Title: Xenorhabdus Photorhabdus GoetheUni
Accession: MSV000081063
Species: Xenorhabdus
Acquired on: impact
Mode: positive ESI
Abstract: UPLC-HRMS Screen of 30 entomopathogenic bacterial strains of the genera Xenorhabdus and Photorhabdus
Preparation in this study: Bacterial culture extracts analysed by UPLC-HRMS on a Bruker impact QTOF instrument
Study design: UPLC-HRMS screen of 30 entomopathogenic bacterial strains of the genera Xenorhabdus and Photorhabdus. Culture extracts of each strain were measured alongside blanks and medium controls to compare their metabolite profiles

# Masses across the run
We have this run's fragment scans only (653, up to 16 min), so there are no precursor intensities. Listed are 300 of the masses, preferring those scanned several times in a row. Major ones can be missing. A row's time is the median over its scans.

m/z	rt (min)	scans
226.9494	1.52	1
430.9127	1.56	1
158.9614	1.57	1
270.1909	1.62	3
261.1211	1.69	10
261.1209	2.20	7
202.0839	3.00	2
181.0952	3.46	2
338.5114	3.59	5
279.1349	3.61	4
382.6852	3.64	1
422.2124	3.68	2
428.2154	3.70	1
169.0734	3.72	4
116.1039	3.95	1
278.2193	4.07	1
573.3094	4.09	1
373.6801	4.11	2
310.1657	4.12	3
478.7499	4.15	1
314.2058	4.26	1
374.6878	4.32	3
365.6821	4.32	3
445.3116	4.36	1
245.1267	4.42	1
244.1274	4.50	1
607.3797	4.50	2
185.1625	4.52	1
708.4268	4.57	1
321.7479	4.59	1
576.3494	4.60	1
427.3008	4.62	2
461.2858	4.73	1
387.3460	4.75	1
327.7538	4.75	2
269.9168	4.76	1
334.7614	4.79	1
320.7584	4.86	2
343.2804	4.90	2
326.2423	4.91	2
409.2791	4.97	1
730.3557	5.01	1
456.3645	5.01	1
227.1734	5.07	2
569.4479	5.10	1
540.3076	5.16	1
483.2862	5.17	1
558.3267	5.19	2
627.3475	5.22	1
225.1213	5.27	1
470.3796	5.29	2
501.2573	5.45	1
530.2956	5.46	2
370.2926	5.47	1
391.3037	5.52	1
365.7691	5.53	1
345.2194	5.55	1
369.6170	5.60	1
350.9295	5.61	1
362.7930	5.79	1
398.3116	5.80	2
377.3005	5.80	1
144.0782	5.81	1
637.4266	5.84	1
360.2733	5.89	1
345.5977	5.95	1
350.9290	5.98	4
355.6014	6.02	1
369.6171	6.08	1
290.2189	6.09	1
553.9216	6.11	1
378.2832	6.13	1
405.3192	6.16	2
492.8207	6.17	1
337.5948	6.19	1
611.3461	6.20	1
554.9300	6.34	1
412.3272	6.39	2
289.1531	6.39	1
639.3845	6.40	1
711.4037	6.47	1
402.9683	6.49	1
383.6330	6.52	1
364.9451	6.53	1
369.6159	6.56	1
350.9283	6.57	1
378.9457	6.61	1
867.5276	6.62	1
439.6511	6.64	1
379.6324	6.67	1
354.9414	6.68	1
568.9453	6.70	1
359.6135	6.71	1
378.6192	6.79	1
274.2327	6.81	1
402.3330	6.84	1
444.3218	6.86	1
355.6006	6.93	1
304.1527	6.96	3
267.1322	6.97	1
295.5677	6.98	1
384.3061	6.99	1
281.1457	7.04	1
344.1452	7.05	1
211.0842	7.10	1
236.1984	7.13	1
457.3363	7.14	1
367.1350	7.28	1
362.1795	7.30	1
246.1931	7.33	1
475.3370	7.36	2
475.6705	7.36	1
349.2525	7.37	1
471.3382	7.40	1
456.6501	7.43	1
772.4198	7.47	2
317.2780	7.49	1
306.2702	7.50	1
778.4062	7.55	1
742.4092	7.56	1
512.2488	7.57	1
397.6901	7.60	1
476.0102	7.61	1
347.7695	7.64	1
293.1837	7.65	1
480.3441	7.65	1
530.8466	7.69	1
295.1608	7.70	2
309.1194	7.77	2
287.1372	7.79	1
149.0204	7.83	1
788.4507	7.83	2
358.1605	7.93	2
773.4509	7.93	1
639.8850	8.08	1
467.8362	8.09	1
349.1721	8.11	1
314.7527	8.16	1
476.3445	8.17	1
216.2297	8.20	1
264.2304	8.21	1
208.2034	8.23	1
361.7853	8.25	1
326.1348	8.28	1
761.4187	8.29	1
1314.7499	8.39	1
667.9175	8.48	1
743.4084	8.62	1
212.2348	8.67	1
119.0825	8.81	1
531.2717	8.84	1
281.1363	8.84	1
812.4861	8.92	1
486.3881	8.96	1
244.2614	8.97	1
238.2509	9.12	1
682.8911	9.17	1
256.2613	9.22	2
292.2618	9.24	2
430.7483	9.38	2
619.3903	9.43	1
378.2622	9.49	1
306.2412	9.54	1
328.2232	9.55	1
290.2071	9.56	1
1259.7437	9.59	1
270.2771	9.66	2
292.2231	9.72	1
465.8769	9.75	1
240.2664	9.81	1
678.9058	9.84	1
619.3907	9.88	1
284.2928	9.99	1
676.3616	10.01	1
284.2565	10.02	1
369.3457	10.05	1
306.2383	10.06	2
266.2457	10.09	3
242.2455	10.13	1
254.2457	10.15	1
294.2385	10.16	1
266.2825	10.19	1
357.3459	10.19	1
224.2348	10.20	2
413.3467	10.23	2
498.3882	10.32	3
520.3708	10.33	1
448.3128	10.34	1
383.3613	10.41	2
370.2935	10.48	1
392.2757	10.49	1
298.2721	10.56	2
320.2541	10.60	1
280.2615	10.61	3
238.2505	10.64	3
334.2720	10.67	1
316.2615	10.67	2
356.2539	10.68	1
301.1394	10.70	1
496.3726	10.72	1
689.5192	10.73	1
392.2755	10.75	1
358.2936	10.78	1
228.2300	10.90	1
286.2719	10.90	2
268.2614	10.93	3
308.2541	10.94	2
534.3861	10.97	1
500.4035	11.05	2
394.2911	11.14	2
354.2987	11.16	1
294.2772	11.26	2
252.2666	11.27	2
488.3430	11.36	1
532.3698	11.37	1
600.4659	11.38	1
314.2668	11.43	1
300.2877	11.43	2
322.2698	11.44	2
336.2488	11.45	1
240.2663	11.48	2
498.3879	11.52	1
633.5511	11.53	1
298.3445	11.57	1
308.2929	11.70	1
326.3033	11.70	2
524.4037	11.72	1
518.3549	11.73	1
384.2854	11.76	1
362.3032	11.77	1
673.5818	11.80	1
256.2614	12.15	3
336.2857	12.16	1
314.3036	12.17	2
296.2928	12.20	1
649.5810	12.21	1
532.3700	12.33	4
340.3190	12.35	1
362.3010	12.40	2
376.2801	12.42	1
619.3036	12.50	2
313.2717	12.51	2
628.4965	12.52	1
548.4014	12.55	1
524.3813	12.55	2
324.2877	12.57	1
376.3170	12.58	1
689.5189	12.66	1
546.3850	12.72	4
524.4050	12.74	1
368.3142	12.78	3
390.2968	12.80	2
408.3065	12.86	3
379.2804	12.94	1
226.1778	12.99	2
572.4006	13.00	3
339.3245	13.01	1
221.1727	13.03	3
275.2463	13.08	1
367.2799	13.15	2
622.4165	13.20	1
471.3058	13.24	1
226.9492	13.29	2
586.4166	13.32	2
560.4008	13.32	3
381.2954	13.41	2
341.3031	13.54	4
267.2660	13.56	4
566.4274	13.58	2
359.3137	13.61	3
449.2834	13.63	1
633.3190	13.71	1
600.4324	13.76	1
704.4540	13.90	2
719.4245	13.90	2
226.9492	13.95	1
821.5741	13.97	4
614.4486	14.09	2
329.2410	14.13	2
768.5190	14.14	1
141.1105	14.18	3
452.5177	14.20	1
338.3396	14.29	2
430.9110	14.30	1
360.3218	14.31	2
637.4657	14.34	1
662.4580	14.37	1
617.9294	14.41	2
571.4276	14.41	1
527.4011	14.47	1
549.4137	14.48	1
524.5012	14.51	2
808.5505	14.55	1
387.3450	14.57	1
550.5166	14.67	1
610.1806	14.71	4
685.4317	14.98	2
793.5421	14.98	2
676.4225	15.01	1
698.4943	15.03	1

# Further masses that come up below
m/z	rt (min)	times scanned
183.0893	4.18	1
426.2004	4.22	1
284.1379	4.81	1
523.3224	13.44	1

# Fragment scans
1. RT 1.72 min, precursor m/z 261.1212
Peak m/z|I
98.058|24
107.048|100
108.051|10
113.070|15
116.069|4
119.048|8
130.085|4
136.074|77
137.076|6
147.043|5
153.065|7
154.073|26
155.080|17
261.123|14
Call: [M+H]+ of cyclo(tyrosyl-prolyl) (C14H16N2O3); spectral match. O=C1C(Cc2ccc(O)cc2)N=C(O)C2CCCN12. (Carboxylic acids and derivatives).
Assigned peaks: 98.058 C5H8NO+; 107.048 C7H7O+ hydroxybenzyl; 113.070 C5H9N2O+; 119.048 C8H7O+; 136.074 C8H10NO+ tyrosine immonium; 147.043 C9H7O2+; 153.065 C7H9N2O2+ (*C1N=C(O)C2CCCN2C1=O); 155.080 C7H11N2O2+ (*C1N=C(O)C2CCCN2C1=O); 261.123 C14H17N2O3+ (precursor)

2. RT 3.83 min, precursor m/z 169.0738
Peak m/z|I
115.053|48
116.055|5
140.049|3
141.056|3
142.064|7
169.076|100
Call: Tentatively Norharman, c1ccc2c(c1)[nH]c1cnccc12 (C11H8N2, [M+H]+).
Chance of each structure for C11H8N2 [M+H]+: Norharman, c1ccc2c(c1)[nH]c1cnccc12 (0.59); 5-Carboline, c1ccc2c(c1)[nH]c1ccncc12 (0.05); other (0.36)
Assigned peaks: 115.053 C9H7+; 140.049 C10H6N+; 142.064 C10H8N+; 169.076 C11H9N2+ (precursor)

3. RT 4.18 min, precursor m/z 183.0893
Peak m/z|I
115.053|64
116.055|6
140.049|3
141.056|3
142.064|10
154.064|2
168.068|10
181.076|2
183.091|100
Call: C12H10N2, seen as [M+H]+; assigned to Harman, Cc1nccc2c1[nH]c1ccccc12. Class: Harmala alkaloids.
Chance of each structure for C12H10N2 [M+H]+: Harman, Cc1nccc2c1[nH]c1ccccc12 (0.93); other (0.07)
Assigned peaks: 115.053 C9H7+; 140.049 C10H6N+; 142.064 C10H8N+; 183.091 C12H11N2+ (precursor)

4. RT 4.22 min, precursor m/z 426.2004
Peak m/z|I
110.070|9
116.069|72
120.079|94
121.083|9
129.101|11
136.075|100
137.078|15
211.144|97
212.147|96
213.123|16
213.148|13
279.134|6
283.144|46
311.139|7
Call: Likely Phe-Tyr-Pro, NC(Cc1ccccc1)C(=O)NC(Cc1ccc(O)cc1)C(=O)N1CCCC1C(=O)O or a close isomer (C23H27N3O5, [M+H]+). Class: Carboxylic acids and derivatives.
Assigned peaks: 110.070 C5H8N3+; 116.069 C5H10NO2+; 120.079 C8H10N+; 136.075 C8H10NO+; 213.123 C10H17N2O3+

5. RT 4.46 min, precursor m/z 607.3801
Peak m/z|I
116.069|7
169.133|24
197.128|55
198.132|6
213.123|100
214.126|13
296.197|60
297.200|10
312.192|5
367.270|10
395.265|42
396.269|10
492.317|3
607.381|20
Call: Tentatively CC(C)C(NC(=O)C1CCCN1)C(=O)NC(C(=O)NC(C(=O)N1CCCC1C(=O)N1CCCC1C(=O)O)C(C)C)C(C)C or a related isomer (C30H50N6O7, [M+H]+).
Assigned peaks: 116.069 C5H10NO2+; 169.133 C9H17N2O+; 312.192 C20H26NO2+; 607.381 C30H51N6O7+ (precursor)

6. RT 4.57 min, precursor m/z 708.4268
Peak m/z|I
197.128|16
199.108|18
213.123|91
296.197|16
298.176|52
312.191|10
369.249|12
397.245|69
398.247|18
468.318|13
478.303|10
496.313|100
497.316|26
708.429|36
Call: Likely CC(C)C(NC(=O)C(NC(=O)C1CCCN1C(=O)C(N)C(C)O)C(C)C)C(=O)NC(C(=O)N1CCCC1C(=O)N1CCCC1C(=O)O)C(C)C or a close isomer (C34H57N7O9, [M+H]+). Class: Polypeptides.
Assigned peaks: 197.128 C10H17N2O2+; 708.429 C34H58N7O9+ (precursor)

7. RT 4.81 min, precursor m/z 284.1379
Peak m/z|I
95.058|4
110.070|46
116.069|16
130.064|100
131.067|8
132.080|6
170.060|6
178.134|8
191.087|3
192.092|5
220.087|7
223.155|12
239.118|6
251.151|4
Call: Likely cyclo(L-Trp-L-Pro), O=C1NC(Cc2c[nH]c3ccccc23)C(=O)N2CCCC12 or a close isomer (C16H17N3O2, [M+H]+). Class: Carboxylic acids and derivatives.
Assigned peaks: 95.058 C5H7N2+; 110.070 C5H8N3+; 116.069 C5H10NO2+; 130.064 C9H8N+; 132.080 C9H10N+; 170.060 C11H8NO+; 239.118 C15H15N2O+

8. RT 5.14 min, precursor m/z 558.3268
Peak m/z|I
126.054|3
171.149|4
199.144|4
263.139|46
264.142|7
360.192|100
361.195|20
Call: Likely CC(C)C(N)C(=O)NC(C(=O)N1CCCC1C(=O)N1CCCC1C(=O)NC(Cc1ccccc1)C(=O)O)C(C)C or a close isomer (C29H43N5O6, [M+H]+). Class: Polypeptides.
Assigned peaks: 171.149 C9H19N2O+; 199.144 C10H19N2O2+; 360.192 C19H26N3O4+

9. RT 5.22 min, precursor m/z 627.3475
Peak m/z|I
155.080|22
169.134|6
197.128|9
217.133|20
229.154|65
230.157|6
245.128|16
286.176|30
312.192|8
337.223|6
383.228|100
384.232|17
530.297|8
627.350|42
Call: Likely Isoleucine, L-prolyl-phenylalanyl-prolylglycyl-prolyl-, CCC(C)C(NC(=O)C1CCCN1C(=O)CNC(=O)C1CCCN1C(=O)C(Cc1ccccc1)NC(=O)C1CCCN1)C(=O)O or a close isomer (C32H46N6O7, [M+H]+). Class: Polypeptides.
Assigned peaks: 155.080 C7H11N2O2+; 169.134 C9H17N2O+; 197.128 C10H17N2O2+; 217.133 C13H17N2O+; 530.297 C27H40N5O6+; 627.350 C32H47N6O7+ (precursor)

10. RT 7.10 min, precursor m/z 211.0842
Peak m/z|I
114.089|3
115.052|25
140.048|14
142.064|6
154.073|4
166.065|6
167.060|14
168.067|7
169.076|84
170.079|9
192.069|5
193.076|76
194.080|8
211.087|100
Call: C13H10N2O, seen as [M+H]+; assigned to 1-acetyl beta carboline, CC(=O)c1nccc2c1[nH]c1ccccc12. Class: Harmala alkaloids.
Chance of each structure for C13H10N2O [M+H]+: 1-acetyl beta carboline, CC(=O)c1nccc2c1[nH]c1ccccc12 (0.92); other (0.08)
Assigned peaks: 115.052 C9H7+; 140.048 C10H6N+; 142.064 C10H8N+; 166.065 C12H8N+; 167.060 C11H7N2+; 169.076 C11H9N2+; 193.076 C13H9N2+; 211.087 C13H11N2O+ (precursor)

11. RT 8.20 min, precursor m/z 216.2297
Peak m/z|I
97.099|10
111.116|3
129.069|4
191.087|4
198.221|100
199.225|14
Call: A weak lead: SPB 13:0;O, C13H29NO, [M+H]+. This scan alone may not settle the call.
Assigned peaks: 97.099 C7H13+; 198.221 C13H28N+

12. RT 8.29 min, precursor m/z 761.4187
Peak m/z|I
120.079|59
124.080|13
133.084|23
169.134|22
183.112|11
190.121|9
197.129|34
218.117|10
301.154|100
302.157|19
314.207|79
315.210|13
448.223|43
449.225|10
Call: Likely xentrivalpeptide Q, CC(C)C(NC(=O)Cc1ccccc1)C(=O)NC1C(=O)NC(Cc2ccccc2)C(=O)N2CCCC2C(=O)NC(C(C)C)C(=O)NC(C(C)C)C(=O)OC1C or a close isomer (C41H56N6O8, [M+H]+).
Chance of each structure for C41H56N6O8 [M+H]+: xentrivalpeptide Q, CC(C)C(NC(=O)Cc1ccccc1)C(=O)NC1C(=O)NC(Cc2ccccc2)C(=O)N2CCCC2C(=O)NC(C(C)C)C(=O)NC(C(C)C)C(=O)OC1C (0.25); other (0.75)
Assigned peaks: 120.079 C8H10N+; 169.134 C9H17N2O+; 183.112 C9H15N2O2+; 190.121 C12H16NO+; 218.117 C13H16NO2+

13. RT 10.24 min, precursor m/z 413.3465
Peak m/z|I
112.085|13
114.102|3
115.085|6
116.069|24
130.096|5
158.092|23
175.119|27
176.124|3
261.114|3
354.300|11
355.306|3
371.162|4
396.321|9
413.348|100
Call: Putatively C16:0 N-Acyl Arginine (C22H44N4O3, [M+H]+): C(CCCCCCCCCCCCC)CC(=O)NC(CCCN=C(N)N)C(=O)O Chain, branch and double-bond positions are not determined.
Assigned peaks: 112.085 C5H10N3+; 114.102 C5H12N3+; 115.085 C5H11N2O+; 116.069 C5H10NO2+; 130.096 C5H12N3O+; 158.092 C6H12N3O2+; 354.300 C21H40NO3+; 355.306 C19H39N4O2+; 396.321 C22H42N3O3+; 413.348 C22H45N4O3+ (precursor)

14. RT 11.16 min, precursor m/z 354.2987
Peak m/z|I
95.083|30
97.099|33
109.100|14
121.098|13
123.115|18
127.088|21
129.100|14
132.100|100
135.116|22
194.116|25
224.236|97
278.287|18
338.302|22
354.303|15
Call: A weak lead: FA 15:1 amide of leucine, C21H39NO3, [M+H]+.
Assigned peaks: 95.083 C7H11+; 97.099 C7H13+; 109.100 C8H13+; 121.098 C9H13+; 123.115 C9H15+; 132.100 C6H14NO2+; 135.116 C10H15+; 194.116 C11H16NO2+; 224.236 C15H30N+

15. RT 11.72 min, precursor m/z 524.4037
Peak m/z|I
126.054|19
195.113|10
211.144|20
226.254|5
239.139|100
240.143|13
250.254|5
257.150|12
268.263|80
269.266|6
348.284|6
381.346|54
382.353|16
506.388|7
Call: Tentatively Xefoampeptide E, CCCCCCCCC1CC(=O)NC(CC(C)C)C(=O)NC(CC(C)C)C(=O)NC(CC(C)C)C(=O)O1 or a related isomer (C29H53N3O5, [M+H]+). Class: Peptidomimetics. This scan alone may not settle the call.
Chance of each structure for C29H53N3O5 [M+H]+: Xefoampeptide E, CCCCCCCCC1CC(=O)NC(CC(C)C)C(=O)NC(CC(C)C)C(=O)NC(CC(C)C)C(=O)O1 (0.20); other (0.80)
Assigned peaks: 126.054 C6H8NO2+; 195.113 C15H15+; 268.263 C17H34NO+; 506.388 C29H52N3O4+

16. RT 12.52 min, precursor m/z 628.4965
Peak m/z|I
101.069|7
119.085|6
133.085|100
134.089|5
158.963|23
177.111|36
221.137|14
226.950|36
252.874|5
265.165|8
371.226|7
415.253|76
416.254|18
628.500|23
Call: Tentatively CCCCCCCCCCCCCCOCCOCCOCCOCCOCCOCCOCCOCCOCCO or a related isomer (C32H66O10, [M+NH4]+).
Assigned peaks: 119.085 C9H11+; 133.085 C6H13O3+; 177.111 C8H17O4+; 221.137 C10H21O5+; 371.226 C16H35O9+; 415.253 C18H39O10+; 628.500 C32H70NO10+ (precursor)

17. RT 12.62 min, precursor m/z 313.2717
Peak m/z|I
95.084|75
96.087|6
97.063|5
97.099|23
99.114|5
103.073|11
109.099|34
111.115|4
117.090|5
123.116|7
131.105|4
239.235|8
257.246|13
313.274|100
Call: Probably MG 16:0, C19H38O4, as [M+H-H2O]+.
Assigned peaks: 95.084 C7H11+; 97.063 C6H9O+; 97.099 C7H13+; 99.114 C7H15+; 103.073 C5H11O2+; 109.099 C8H13+; 111.115 C8H15+; 117.090 C6H13O2+; 123.116 C9H15+; 131.105 C7H15O2+; 239.235 C16H31O+; 257.246 C16H33O2+; 313.274 C19H37O3+ (precursor)

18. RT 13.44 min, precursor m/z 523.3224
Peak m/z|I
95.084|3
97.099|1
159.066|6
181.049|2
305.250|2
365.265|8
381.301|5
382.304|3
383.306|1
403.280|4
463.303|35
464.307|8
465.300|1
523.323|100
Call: Tentatively 2,3-diacetyloxypropyl 12-acetyloxyoctadecanoate, CCCCCCC(CCCCCCCCCCC(=O)OCC(COC(C)=O)OC(C)=O)OC(C)=O or a related isomer (C27H48O8, [M+Na]+).
Chance of each structure for C27H48O8 [M+Na]+: 2,3-diacetyloxypropyl 12-acetyloxyoctadecanoate, CCCCCCC(CCCCCCCCCCC(=O)OCC(COC(C)=O)OC(C)=O)OC(C)=O (0.37); 1,3-diacetyloxypropan-2-yl 12-acetyloxyoctadecanoate, CCCCCCC(CCCCCCCCCCC(=O)OC(COC(C)=O)COC(C)=O)OC(C)=O (0.07); CCCCCCCC(CCCCCCCCCC(=O)OCC(COC(C)=O)OC(C)=O)OC(C)=O (0.06); 2,3-diacetyloxypropyl 3-acetyloxyoctadecanoate, CCCCCCCCCCCCCCCC(CC(=O)OCC(COC(C)=O)OC(C)=O)OC(C)=O (0.03); other (0.47)
Assigned peaks: 97.099 C7H13+; 181.049 C9H9O4+; 523.323 C27H48NaO8+ (precursor)

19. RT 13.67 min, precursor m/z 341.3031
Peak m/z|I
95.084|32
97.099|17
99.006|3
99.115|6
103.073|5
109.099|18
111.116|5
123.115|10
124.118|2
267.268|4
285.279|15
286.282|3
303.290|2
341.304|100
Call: Probably MG 18:0, C21H42O4, as [M+H-H2O]+.
Assigned peaks: 95.084 C7H11+; 97.099 C7H13+; 99.115 C7H15+; 103.073 C5H11O2+; 109.099 C8H13+; 111.116 C8H15+; 123.115 C9H15+; 267.268 C18H35O+; 285.279 C18H37O2+; 341.304 C21H41O3+ (precursor)

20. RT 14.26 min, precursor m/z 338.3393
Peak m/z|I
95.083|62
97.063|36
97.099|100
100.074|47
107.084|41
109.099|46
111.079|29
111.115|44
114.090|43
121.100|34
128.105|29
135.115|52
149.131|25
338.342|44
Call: C22H43NO, [M+H]+: FA 22:1 amide or an isomer (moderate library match). The chain is known only by its carbons and double bonds. Class: fatty acid amide.
Assigned peaks: 95.083 C7H11+; 97.099 C7H13+; 100.074 C5H10NO+; 107.084 C8H11+; 109.099 C8H13+; 111.115 C8H15+; 114.090 C6H12NO+; 121.100 C9H13+; 128.105 C7H14NO+; 135.115 C10H15+; 149.131 C11H17+; 338.342 C22H44NO+ (precursor)

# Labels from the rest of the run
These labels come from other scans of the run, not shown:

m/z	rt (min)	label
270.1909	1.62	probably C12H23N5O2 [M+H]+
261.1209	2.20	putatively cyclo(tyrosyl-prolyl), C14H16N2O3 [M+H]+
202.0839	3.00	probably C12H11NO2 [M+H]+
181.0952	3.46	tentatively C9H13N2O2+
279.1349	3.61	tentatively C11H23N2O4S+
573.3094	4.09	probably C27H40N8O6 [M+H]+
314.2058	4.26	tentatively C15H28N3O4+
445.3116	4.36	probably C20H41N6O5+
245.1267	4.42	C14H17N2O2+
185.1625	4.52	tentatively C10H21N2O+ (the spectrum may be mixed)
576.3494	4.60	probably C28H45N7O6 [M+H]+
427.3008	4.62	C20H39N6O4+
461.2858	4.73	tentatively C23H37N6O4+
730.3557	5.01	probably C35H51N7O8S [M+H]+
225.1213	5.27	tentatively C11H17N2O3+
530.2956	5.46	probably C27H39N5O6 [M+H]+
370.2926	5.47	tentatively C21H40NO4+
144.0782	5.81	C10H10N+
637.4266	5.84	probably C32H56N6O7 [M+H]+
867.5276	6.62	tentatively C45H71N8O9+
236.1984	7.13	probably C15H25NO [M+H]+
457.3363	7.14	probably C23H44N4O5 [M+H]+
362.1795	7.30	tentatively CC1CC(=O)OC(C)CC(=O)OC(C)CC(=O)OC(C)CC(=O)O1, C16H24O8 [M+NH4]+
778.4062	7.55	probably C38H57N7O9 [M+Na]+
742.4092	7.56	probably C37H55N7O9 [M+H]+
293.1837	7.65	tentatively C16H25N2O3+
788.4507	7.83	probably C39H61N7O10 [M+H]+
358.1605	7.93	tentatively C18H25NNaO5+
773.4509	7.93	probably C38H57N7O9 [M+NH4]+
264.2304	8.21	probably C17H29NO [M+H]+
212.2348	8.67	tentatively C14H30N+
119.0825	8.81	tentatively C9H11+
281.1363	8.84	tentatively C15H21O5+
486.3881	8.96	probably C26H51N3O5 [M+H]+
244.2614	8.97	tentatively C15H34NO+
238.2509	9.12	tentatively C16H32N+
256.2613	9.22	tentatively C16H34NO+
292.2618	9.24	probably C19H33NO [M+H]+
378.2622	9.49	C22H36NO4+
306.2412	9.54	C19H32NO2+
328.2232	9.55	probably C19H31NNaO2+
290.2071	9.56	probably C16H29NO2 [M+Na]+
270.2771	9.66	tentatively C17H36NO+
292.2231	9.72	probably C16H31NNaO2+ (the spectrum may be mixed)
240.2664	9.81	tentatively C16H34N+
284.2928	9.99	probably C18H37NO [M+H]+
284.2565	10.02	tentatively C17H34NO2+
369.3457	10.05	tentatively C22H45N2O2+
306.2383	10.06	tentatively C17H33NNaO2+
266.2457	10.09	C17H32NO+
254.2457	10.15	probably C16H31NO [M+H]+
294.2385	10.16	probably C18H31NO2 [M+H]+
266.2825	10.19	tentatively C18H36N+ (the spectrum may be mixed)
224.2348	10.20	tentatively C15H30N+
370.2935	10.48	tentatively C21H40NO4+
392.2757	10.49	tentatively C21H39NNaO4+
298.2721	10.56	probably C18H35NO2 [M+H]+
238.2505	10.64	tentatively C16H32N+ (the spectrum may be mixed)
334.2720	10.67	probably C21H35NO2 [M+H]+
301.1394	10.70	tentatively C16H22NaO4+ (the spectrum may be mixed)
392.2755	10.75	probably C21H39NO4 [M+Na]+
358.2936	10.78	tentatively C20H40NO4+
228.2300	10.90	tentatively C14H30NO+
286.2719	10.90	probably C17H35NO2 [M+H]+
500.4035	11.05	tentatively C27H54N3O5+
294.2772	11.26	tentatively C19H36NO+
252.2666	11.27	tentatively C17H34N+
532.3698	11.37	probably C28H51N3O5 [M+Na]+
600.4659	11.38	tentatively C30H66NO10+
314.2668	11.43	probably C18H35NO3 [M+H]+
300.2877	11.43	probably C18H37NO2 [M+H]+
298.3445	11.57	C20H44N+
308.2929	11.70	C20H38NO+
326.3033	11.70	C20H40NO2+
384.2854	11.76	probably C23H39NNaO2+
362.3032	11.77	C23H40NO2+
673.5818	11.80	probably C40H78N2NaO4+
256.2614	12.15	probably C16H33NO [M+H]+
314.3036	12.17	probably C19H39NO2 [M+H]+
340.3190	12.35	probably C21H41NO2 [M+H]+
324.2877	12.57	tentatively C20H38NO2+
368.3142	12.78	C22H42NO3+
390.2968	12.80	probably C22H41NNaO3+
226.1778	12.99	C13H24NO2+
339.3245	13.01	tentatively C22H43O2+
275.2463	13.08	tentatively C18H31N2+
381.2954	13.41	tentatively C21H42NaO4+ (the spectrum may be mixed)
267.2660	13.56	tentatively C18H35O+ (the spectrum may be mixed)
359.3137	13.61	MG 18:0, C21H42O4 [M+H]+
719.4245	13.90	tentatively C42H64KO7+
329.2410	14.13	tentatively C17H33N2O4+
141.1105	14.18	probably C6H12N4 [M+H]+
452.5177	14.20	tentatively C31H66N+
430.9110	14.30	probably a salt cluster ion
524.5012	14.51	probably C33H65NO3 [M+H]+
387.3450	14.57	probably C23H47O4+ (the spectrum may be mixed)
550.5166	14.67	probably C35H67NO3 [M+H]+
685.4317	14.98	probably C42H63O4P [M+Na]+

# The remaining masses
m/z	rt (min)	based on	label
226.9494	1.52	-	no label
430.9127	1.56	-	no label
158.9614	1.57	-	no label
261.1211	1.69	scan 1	putatively cyclo(tyrosyl-prolyl), C14H16N2O3 [M+H]+
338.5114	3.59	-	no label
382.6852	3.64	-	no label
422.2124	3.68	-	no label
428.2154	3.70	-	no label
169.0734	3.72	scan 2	tentatively Norharman, C11H8N2 [M+H]+
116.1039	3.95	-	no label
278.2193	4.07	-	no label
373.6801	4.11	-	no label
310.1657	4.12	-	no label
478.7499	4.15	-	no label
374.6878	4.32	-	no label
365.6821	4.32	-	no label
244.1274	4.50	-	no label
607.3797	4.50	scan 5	tentatively CC(C)C(NC(=O)C1CCCN1)C(=O)NC(C(=O)NC(C(=O)N1CCCC1C(=O)N1CCCC1C(=O)O)C(C)C)C(C)C or an isomer, C30H50N6O7 [M+H]+
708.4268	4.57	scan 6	likely CC(C)C(NC(=O)C(NC(=O)C1CCCN1C(=O)C(N)C(C)O)C(C)C)C(=O)NC(C(=O)N1CCCC1C(=O)N1CCCC1C(=O)O)C(C)C or an isomer, C34H57N7O9 [M+H]+
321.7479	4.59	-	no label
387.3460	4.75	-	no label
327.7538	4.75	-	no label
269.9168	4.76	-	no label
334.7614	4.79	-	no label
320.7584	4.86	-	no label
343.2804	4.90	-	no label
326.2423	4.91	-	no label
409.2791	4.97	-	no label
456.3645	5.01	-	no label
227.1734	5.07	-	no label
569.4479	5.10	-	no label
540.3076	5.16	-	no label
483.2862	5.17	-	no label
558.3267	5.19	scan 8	likely CC(C)C(N)C(=O)NC(C(=O)N1CCCC1C(=O)N1CCCC1C(=O)NC(Cc1ccccc1)C(=O)O)C(C)C or an isomer, C29H43N5O6 [M+H]+
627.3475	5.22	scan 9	likely Isoleucine, L-prolyl-phenylalanyl-prolylglycyl-prolyl- or an isomer, C32H46N6O7 [M+H]+
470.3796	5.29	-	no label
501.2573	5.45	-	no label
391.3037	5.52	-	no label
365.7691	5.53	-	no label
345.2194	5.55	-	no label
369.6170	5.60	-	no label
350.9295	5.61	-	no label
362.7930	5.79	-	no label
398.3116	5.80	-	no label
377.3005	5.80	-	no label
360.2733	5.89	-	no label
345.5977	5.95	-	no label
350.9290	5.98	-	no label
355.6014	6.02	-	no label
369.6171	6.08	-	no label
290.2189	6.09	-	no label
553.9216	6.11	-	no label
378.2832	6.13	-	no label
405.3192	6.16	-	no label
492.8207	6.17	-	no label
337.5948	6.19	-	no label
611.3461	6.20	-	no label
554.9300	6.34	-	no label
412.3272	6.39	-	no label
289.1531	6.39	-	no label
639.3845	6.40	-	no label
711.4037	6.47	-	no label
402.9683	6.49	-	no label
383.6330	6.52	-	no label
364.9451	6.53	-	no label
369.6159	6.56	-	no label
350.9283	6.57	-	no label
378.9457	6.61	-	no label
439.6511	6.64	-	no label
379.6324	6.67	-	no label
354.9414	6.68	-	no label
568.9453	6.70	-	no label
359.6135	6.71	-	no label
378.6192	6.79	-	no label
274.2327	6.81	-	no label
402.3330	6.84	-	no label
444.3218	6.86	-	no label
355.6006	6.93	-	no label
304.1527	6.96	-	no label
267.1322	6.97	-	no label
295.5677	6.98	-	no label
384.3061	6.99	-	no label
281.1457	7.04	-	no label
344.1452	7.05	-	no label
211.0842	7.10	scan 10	1-acetyl beta carboline, C13H10N2O [M+H]+
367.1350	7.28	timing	probably [M+Na]+ of the molecule that gives 362.1795 (tentatively CC1CC(=O)OC(C)CC(=O)OC(C)CC(=O)OC(C)CC(=O)O1)
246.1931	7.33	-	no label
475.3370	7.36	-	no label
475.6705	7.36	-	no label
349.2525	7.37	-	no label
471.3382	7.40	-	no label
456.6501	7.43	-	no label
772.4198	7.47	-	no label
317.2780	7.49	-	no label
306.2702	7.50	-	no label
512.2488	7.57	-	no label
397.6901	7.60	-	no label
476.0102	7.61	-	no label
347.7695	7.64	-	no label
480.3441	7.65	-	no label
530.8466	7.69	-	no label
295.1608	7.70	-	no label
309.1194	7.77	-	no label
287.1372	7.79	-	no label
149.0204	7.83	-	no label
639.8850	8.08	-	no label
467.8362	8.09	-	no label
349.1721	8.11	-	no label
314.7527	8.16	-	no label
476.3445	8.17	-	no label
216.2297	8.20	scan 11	tentatively SPB 13:0;O, C13H29NO [M+H]+
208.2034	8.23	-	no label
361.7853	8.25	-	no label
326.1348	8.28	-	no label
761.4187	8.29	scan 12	likely xentrivalpeptide Q or an isomer, C41H56N6O8 [M+H]+
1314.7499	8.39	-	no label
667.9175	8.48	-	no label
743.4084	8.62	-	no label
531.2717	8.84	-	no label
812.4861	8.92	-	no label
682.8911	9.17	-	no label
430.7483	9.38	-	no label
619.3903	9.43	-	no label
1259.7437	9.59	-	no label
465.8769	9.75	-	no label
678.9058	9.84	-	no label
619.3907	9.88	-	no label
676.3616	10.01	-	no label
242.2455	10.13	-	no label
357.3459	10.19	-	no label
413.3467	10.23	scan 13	putatively C16:0 N-Acyl Arginine or an isomer, C22H44N4O3 [M+H]+
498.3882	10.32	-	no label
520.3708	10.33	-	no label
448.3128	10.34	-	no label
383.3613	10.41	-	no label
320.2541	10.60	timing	probably [M+Na]+ of the molecule that gives 298.2721 (C18H35NO2)
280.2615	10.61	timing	probably [M+H-H2O]+ of the molecule that gives 298.2721 (C18H35NO2)
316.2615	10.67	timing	probably [M+H-H2O]+ of the molecule that gives 334.2720 (C21H35NO2)
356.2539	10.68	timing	probably [M+Na]+ of the molecule that gives 334.2720 (C21H35NO2)
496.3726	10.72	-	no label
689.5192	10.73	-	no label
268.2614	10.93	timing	probably [M+H-H2O]+ of the molecule that gives 286.2719 (C17H35NO2)
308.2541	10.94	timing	probably [M+Na]+ of the molecule that gives 286.2719 (C17H35NO2)
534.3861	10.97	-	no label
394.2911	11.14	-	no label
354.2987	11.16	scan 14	tentatively FA 15:1 amide of leucine, C21H39NO3 [M+H]+
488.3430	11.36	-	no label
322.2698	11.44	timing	probably [M+Na]+ of the molecule that gives 300.2877 (C18H37NO2)
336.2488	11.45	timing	probably [M+Na]+ of the molecule that gives 314.2668 (C18H35NO3)
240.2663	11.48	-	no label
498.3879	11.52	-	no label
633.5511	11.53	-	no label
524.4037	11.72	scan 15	tentatively Xefoampeptide E or an isomer, C29H53N3O5 [M+H]+
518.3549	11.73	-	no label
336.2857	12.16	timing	probably [M+Na]+ of the molecule that gives 314.3036 (C19H39NO2)
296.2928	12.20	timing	probably [M+H-H2O]+ of the molecule that gives 314.3036 (C19H39NO2)
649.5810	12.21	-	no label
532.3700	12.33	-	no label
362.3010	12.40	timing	probably [M+Na]+ of the molecule that gives 340.3190 (C21H41NO2)
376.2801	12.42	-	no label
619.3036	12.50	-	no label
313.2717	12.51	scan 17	likely MG 16:0, C19H38O4 [M+H-H2O]+
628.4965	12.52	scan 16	tentatively CCCCCCCCCCCCCCOCCOCCOCCOCCOCCOCCOCCOCCOCCO or an isomer, C32H66O10 [M+NH4]+, usually a lab contaminant
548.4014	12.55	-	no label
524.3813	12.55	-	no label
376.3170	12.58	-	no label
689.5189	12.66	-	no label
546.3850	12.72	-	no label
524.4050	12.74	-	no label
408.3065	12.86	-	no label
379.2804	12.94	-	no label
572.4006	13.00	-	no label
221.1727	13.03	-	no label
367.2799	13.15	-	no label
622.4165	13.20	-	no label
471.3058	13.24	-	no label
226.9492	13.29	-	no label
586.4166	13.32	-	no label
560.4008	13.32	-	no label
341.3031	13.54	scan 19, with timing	probably [M+H-H2O]+ of the molecule that gives 359.3137 (MG 18:0)
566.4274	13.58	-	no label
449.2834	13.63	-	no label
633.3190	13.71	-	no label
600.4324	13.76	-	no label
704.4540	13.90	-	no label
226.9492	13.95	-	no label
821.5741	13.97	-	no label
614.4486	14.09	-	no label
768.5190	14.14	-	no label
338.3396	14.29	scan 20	tentatively FA 22:1 amide or an isomer, C22H43NO [M+H]+, usually a lab contaminant
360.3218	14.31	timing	probably [M+Na]+ of the molecule that gives 338.3396 (tentatively FA 22:1 amide or an isomer), usually a lab contaminant
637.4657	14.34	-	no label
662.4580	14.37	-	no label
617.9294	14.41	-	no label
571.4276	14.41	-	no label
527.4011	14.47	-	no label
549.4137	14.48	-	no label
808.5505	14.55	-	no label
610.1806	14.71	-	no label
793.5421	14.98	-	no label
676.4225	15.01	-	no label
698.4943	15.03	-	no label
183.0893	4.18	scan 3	Harman, C12H10N2 [M+H]+
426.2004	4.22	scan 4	likely Phe-Tyr-Pro or an isomer, C23H27N3O5 [M+H]+
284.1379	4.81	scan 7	likely cyclo(L-Trp-L-Pro) or an isomer, C16H17N3O2 [M+H]+
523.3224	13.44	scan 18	tentatively 2,3-diacetyloxypropyl 12-acetyloxyoctadecanoate or an isomer, C27H48O8 [M+Na]+

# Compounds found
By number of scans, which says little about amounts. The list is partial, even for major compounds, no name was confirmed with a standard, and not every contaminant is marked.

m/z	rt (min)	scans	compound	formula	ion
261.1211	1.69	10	putatively cyclo(tyrosyl-prolyl)	C14H16N2O3	[M+H]+
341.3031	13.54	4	MG 18:0	C21H42O4	probably [M+H-H2O]+
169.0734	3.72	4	tentatively Norharman	C11H8N2	[M+H]+
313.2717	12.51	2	likely MG 16:0	C19H38O4	[M+H-H2O]+
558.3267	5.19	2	likely CC(C)C(N)C(=O)NC(C(=O)N1CCCC1C(=O)N1CCCC1C(=O)NC(Cc1ccccc1)C(=O)O)C(C)C or an isomer	C29H43N5O6	[M+H]+
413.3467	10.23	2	putatively C16:0 N-Acyl Arginine or an isomer	C22H44N4O3	[M+H]+
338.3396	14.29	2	tentatively FA 22:1 amide or an isomer, usually a lab contaminant	C22H43NO	[M+H]+
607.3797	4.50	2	tentatively CC(C)C(NC(=O)C1CCCN1)C(=O)NC(C(=O)NC(C(=O)N1CCCC1C(=O)N1CCCC1C(=O)O)C(C)C)C(C)C or an isomer	C30H50N6O7	[M+H]+
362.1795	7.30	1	tentatively CC1CC(=O)OC(C)CC(=O)OC(C)CC(=O)OC(C)CC(=O)O1	C16H24O8	[M+NH4]+
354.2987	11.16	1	tentatively FA 15:1 amide of leucine	C21H39NO3	[M+H]+
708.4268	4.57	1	likely CC(C)C(NC(=O)C(NC(=O)C1CCCN1C(=O)C(N)C(C)O)C(C)C)C(=O)NC(C(=O)N1CCCC1C(=O)N1CCCC1C(=O)O)C(C)C or an isomer	C34H57N7O9	[M+H]+
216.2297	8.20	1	tentatively SPB 13:0;O	C13H29NO	[M+H]+
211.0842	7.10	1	1-acetyl beta carboline	C13H10N2O	[M+H]+
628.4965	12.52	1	tentatively CCCCCCCCCCCCCCOCCOCCOCCOCCOCCOCCOCCOCCOCCO or an isomer, usually a lab contaminant	C32H66O10	[M+NH4]+
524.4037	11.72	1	tentatively Xefoampeptide E or an isomer	C29H53N3O5	[M+H]+
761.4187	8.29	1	likely xentrivalpeptide Q or an isomer	C41H56N6O8	[M+H]+
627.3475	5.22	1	likely Isoleucine, L-prolyl-phenylalanyl-prolylglycyl-prolyl- or an isomer	C32H46N6O7	[M+H]+
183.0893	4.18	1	Harman	C12H10N2	[M+H]+
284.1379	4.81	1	likely cyclo(L-Trp-L-Pro) or an isomer	C16H17N3O2	[M+H]+
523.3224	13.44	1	tentatively 2,3-diacetyloxypropyl 12-acetyloxyoctadecanoate or an isomer	C27H48O8	[M+Na]+
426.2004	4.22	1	likely Phe-Tyr-Pro or an isomer	C23H27N3O5	[M+H]+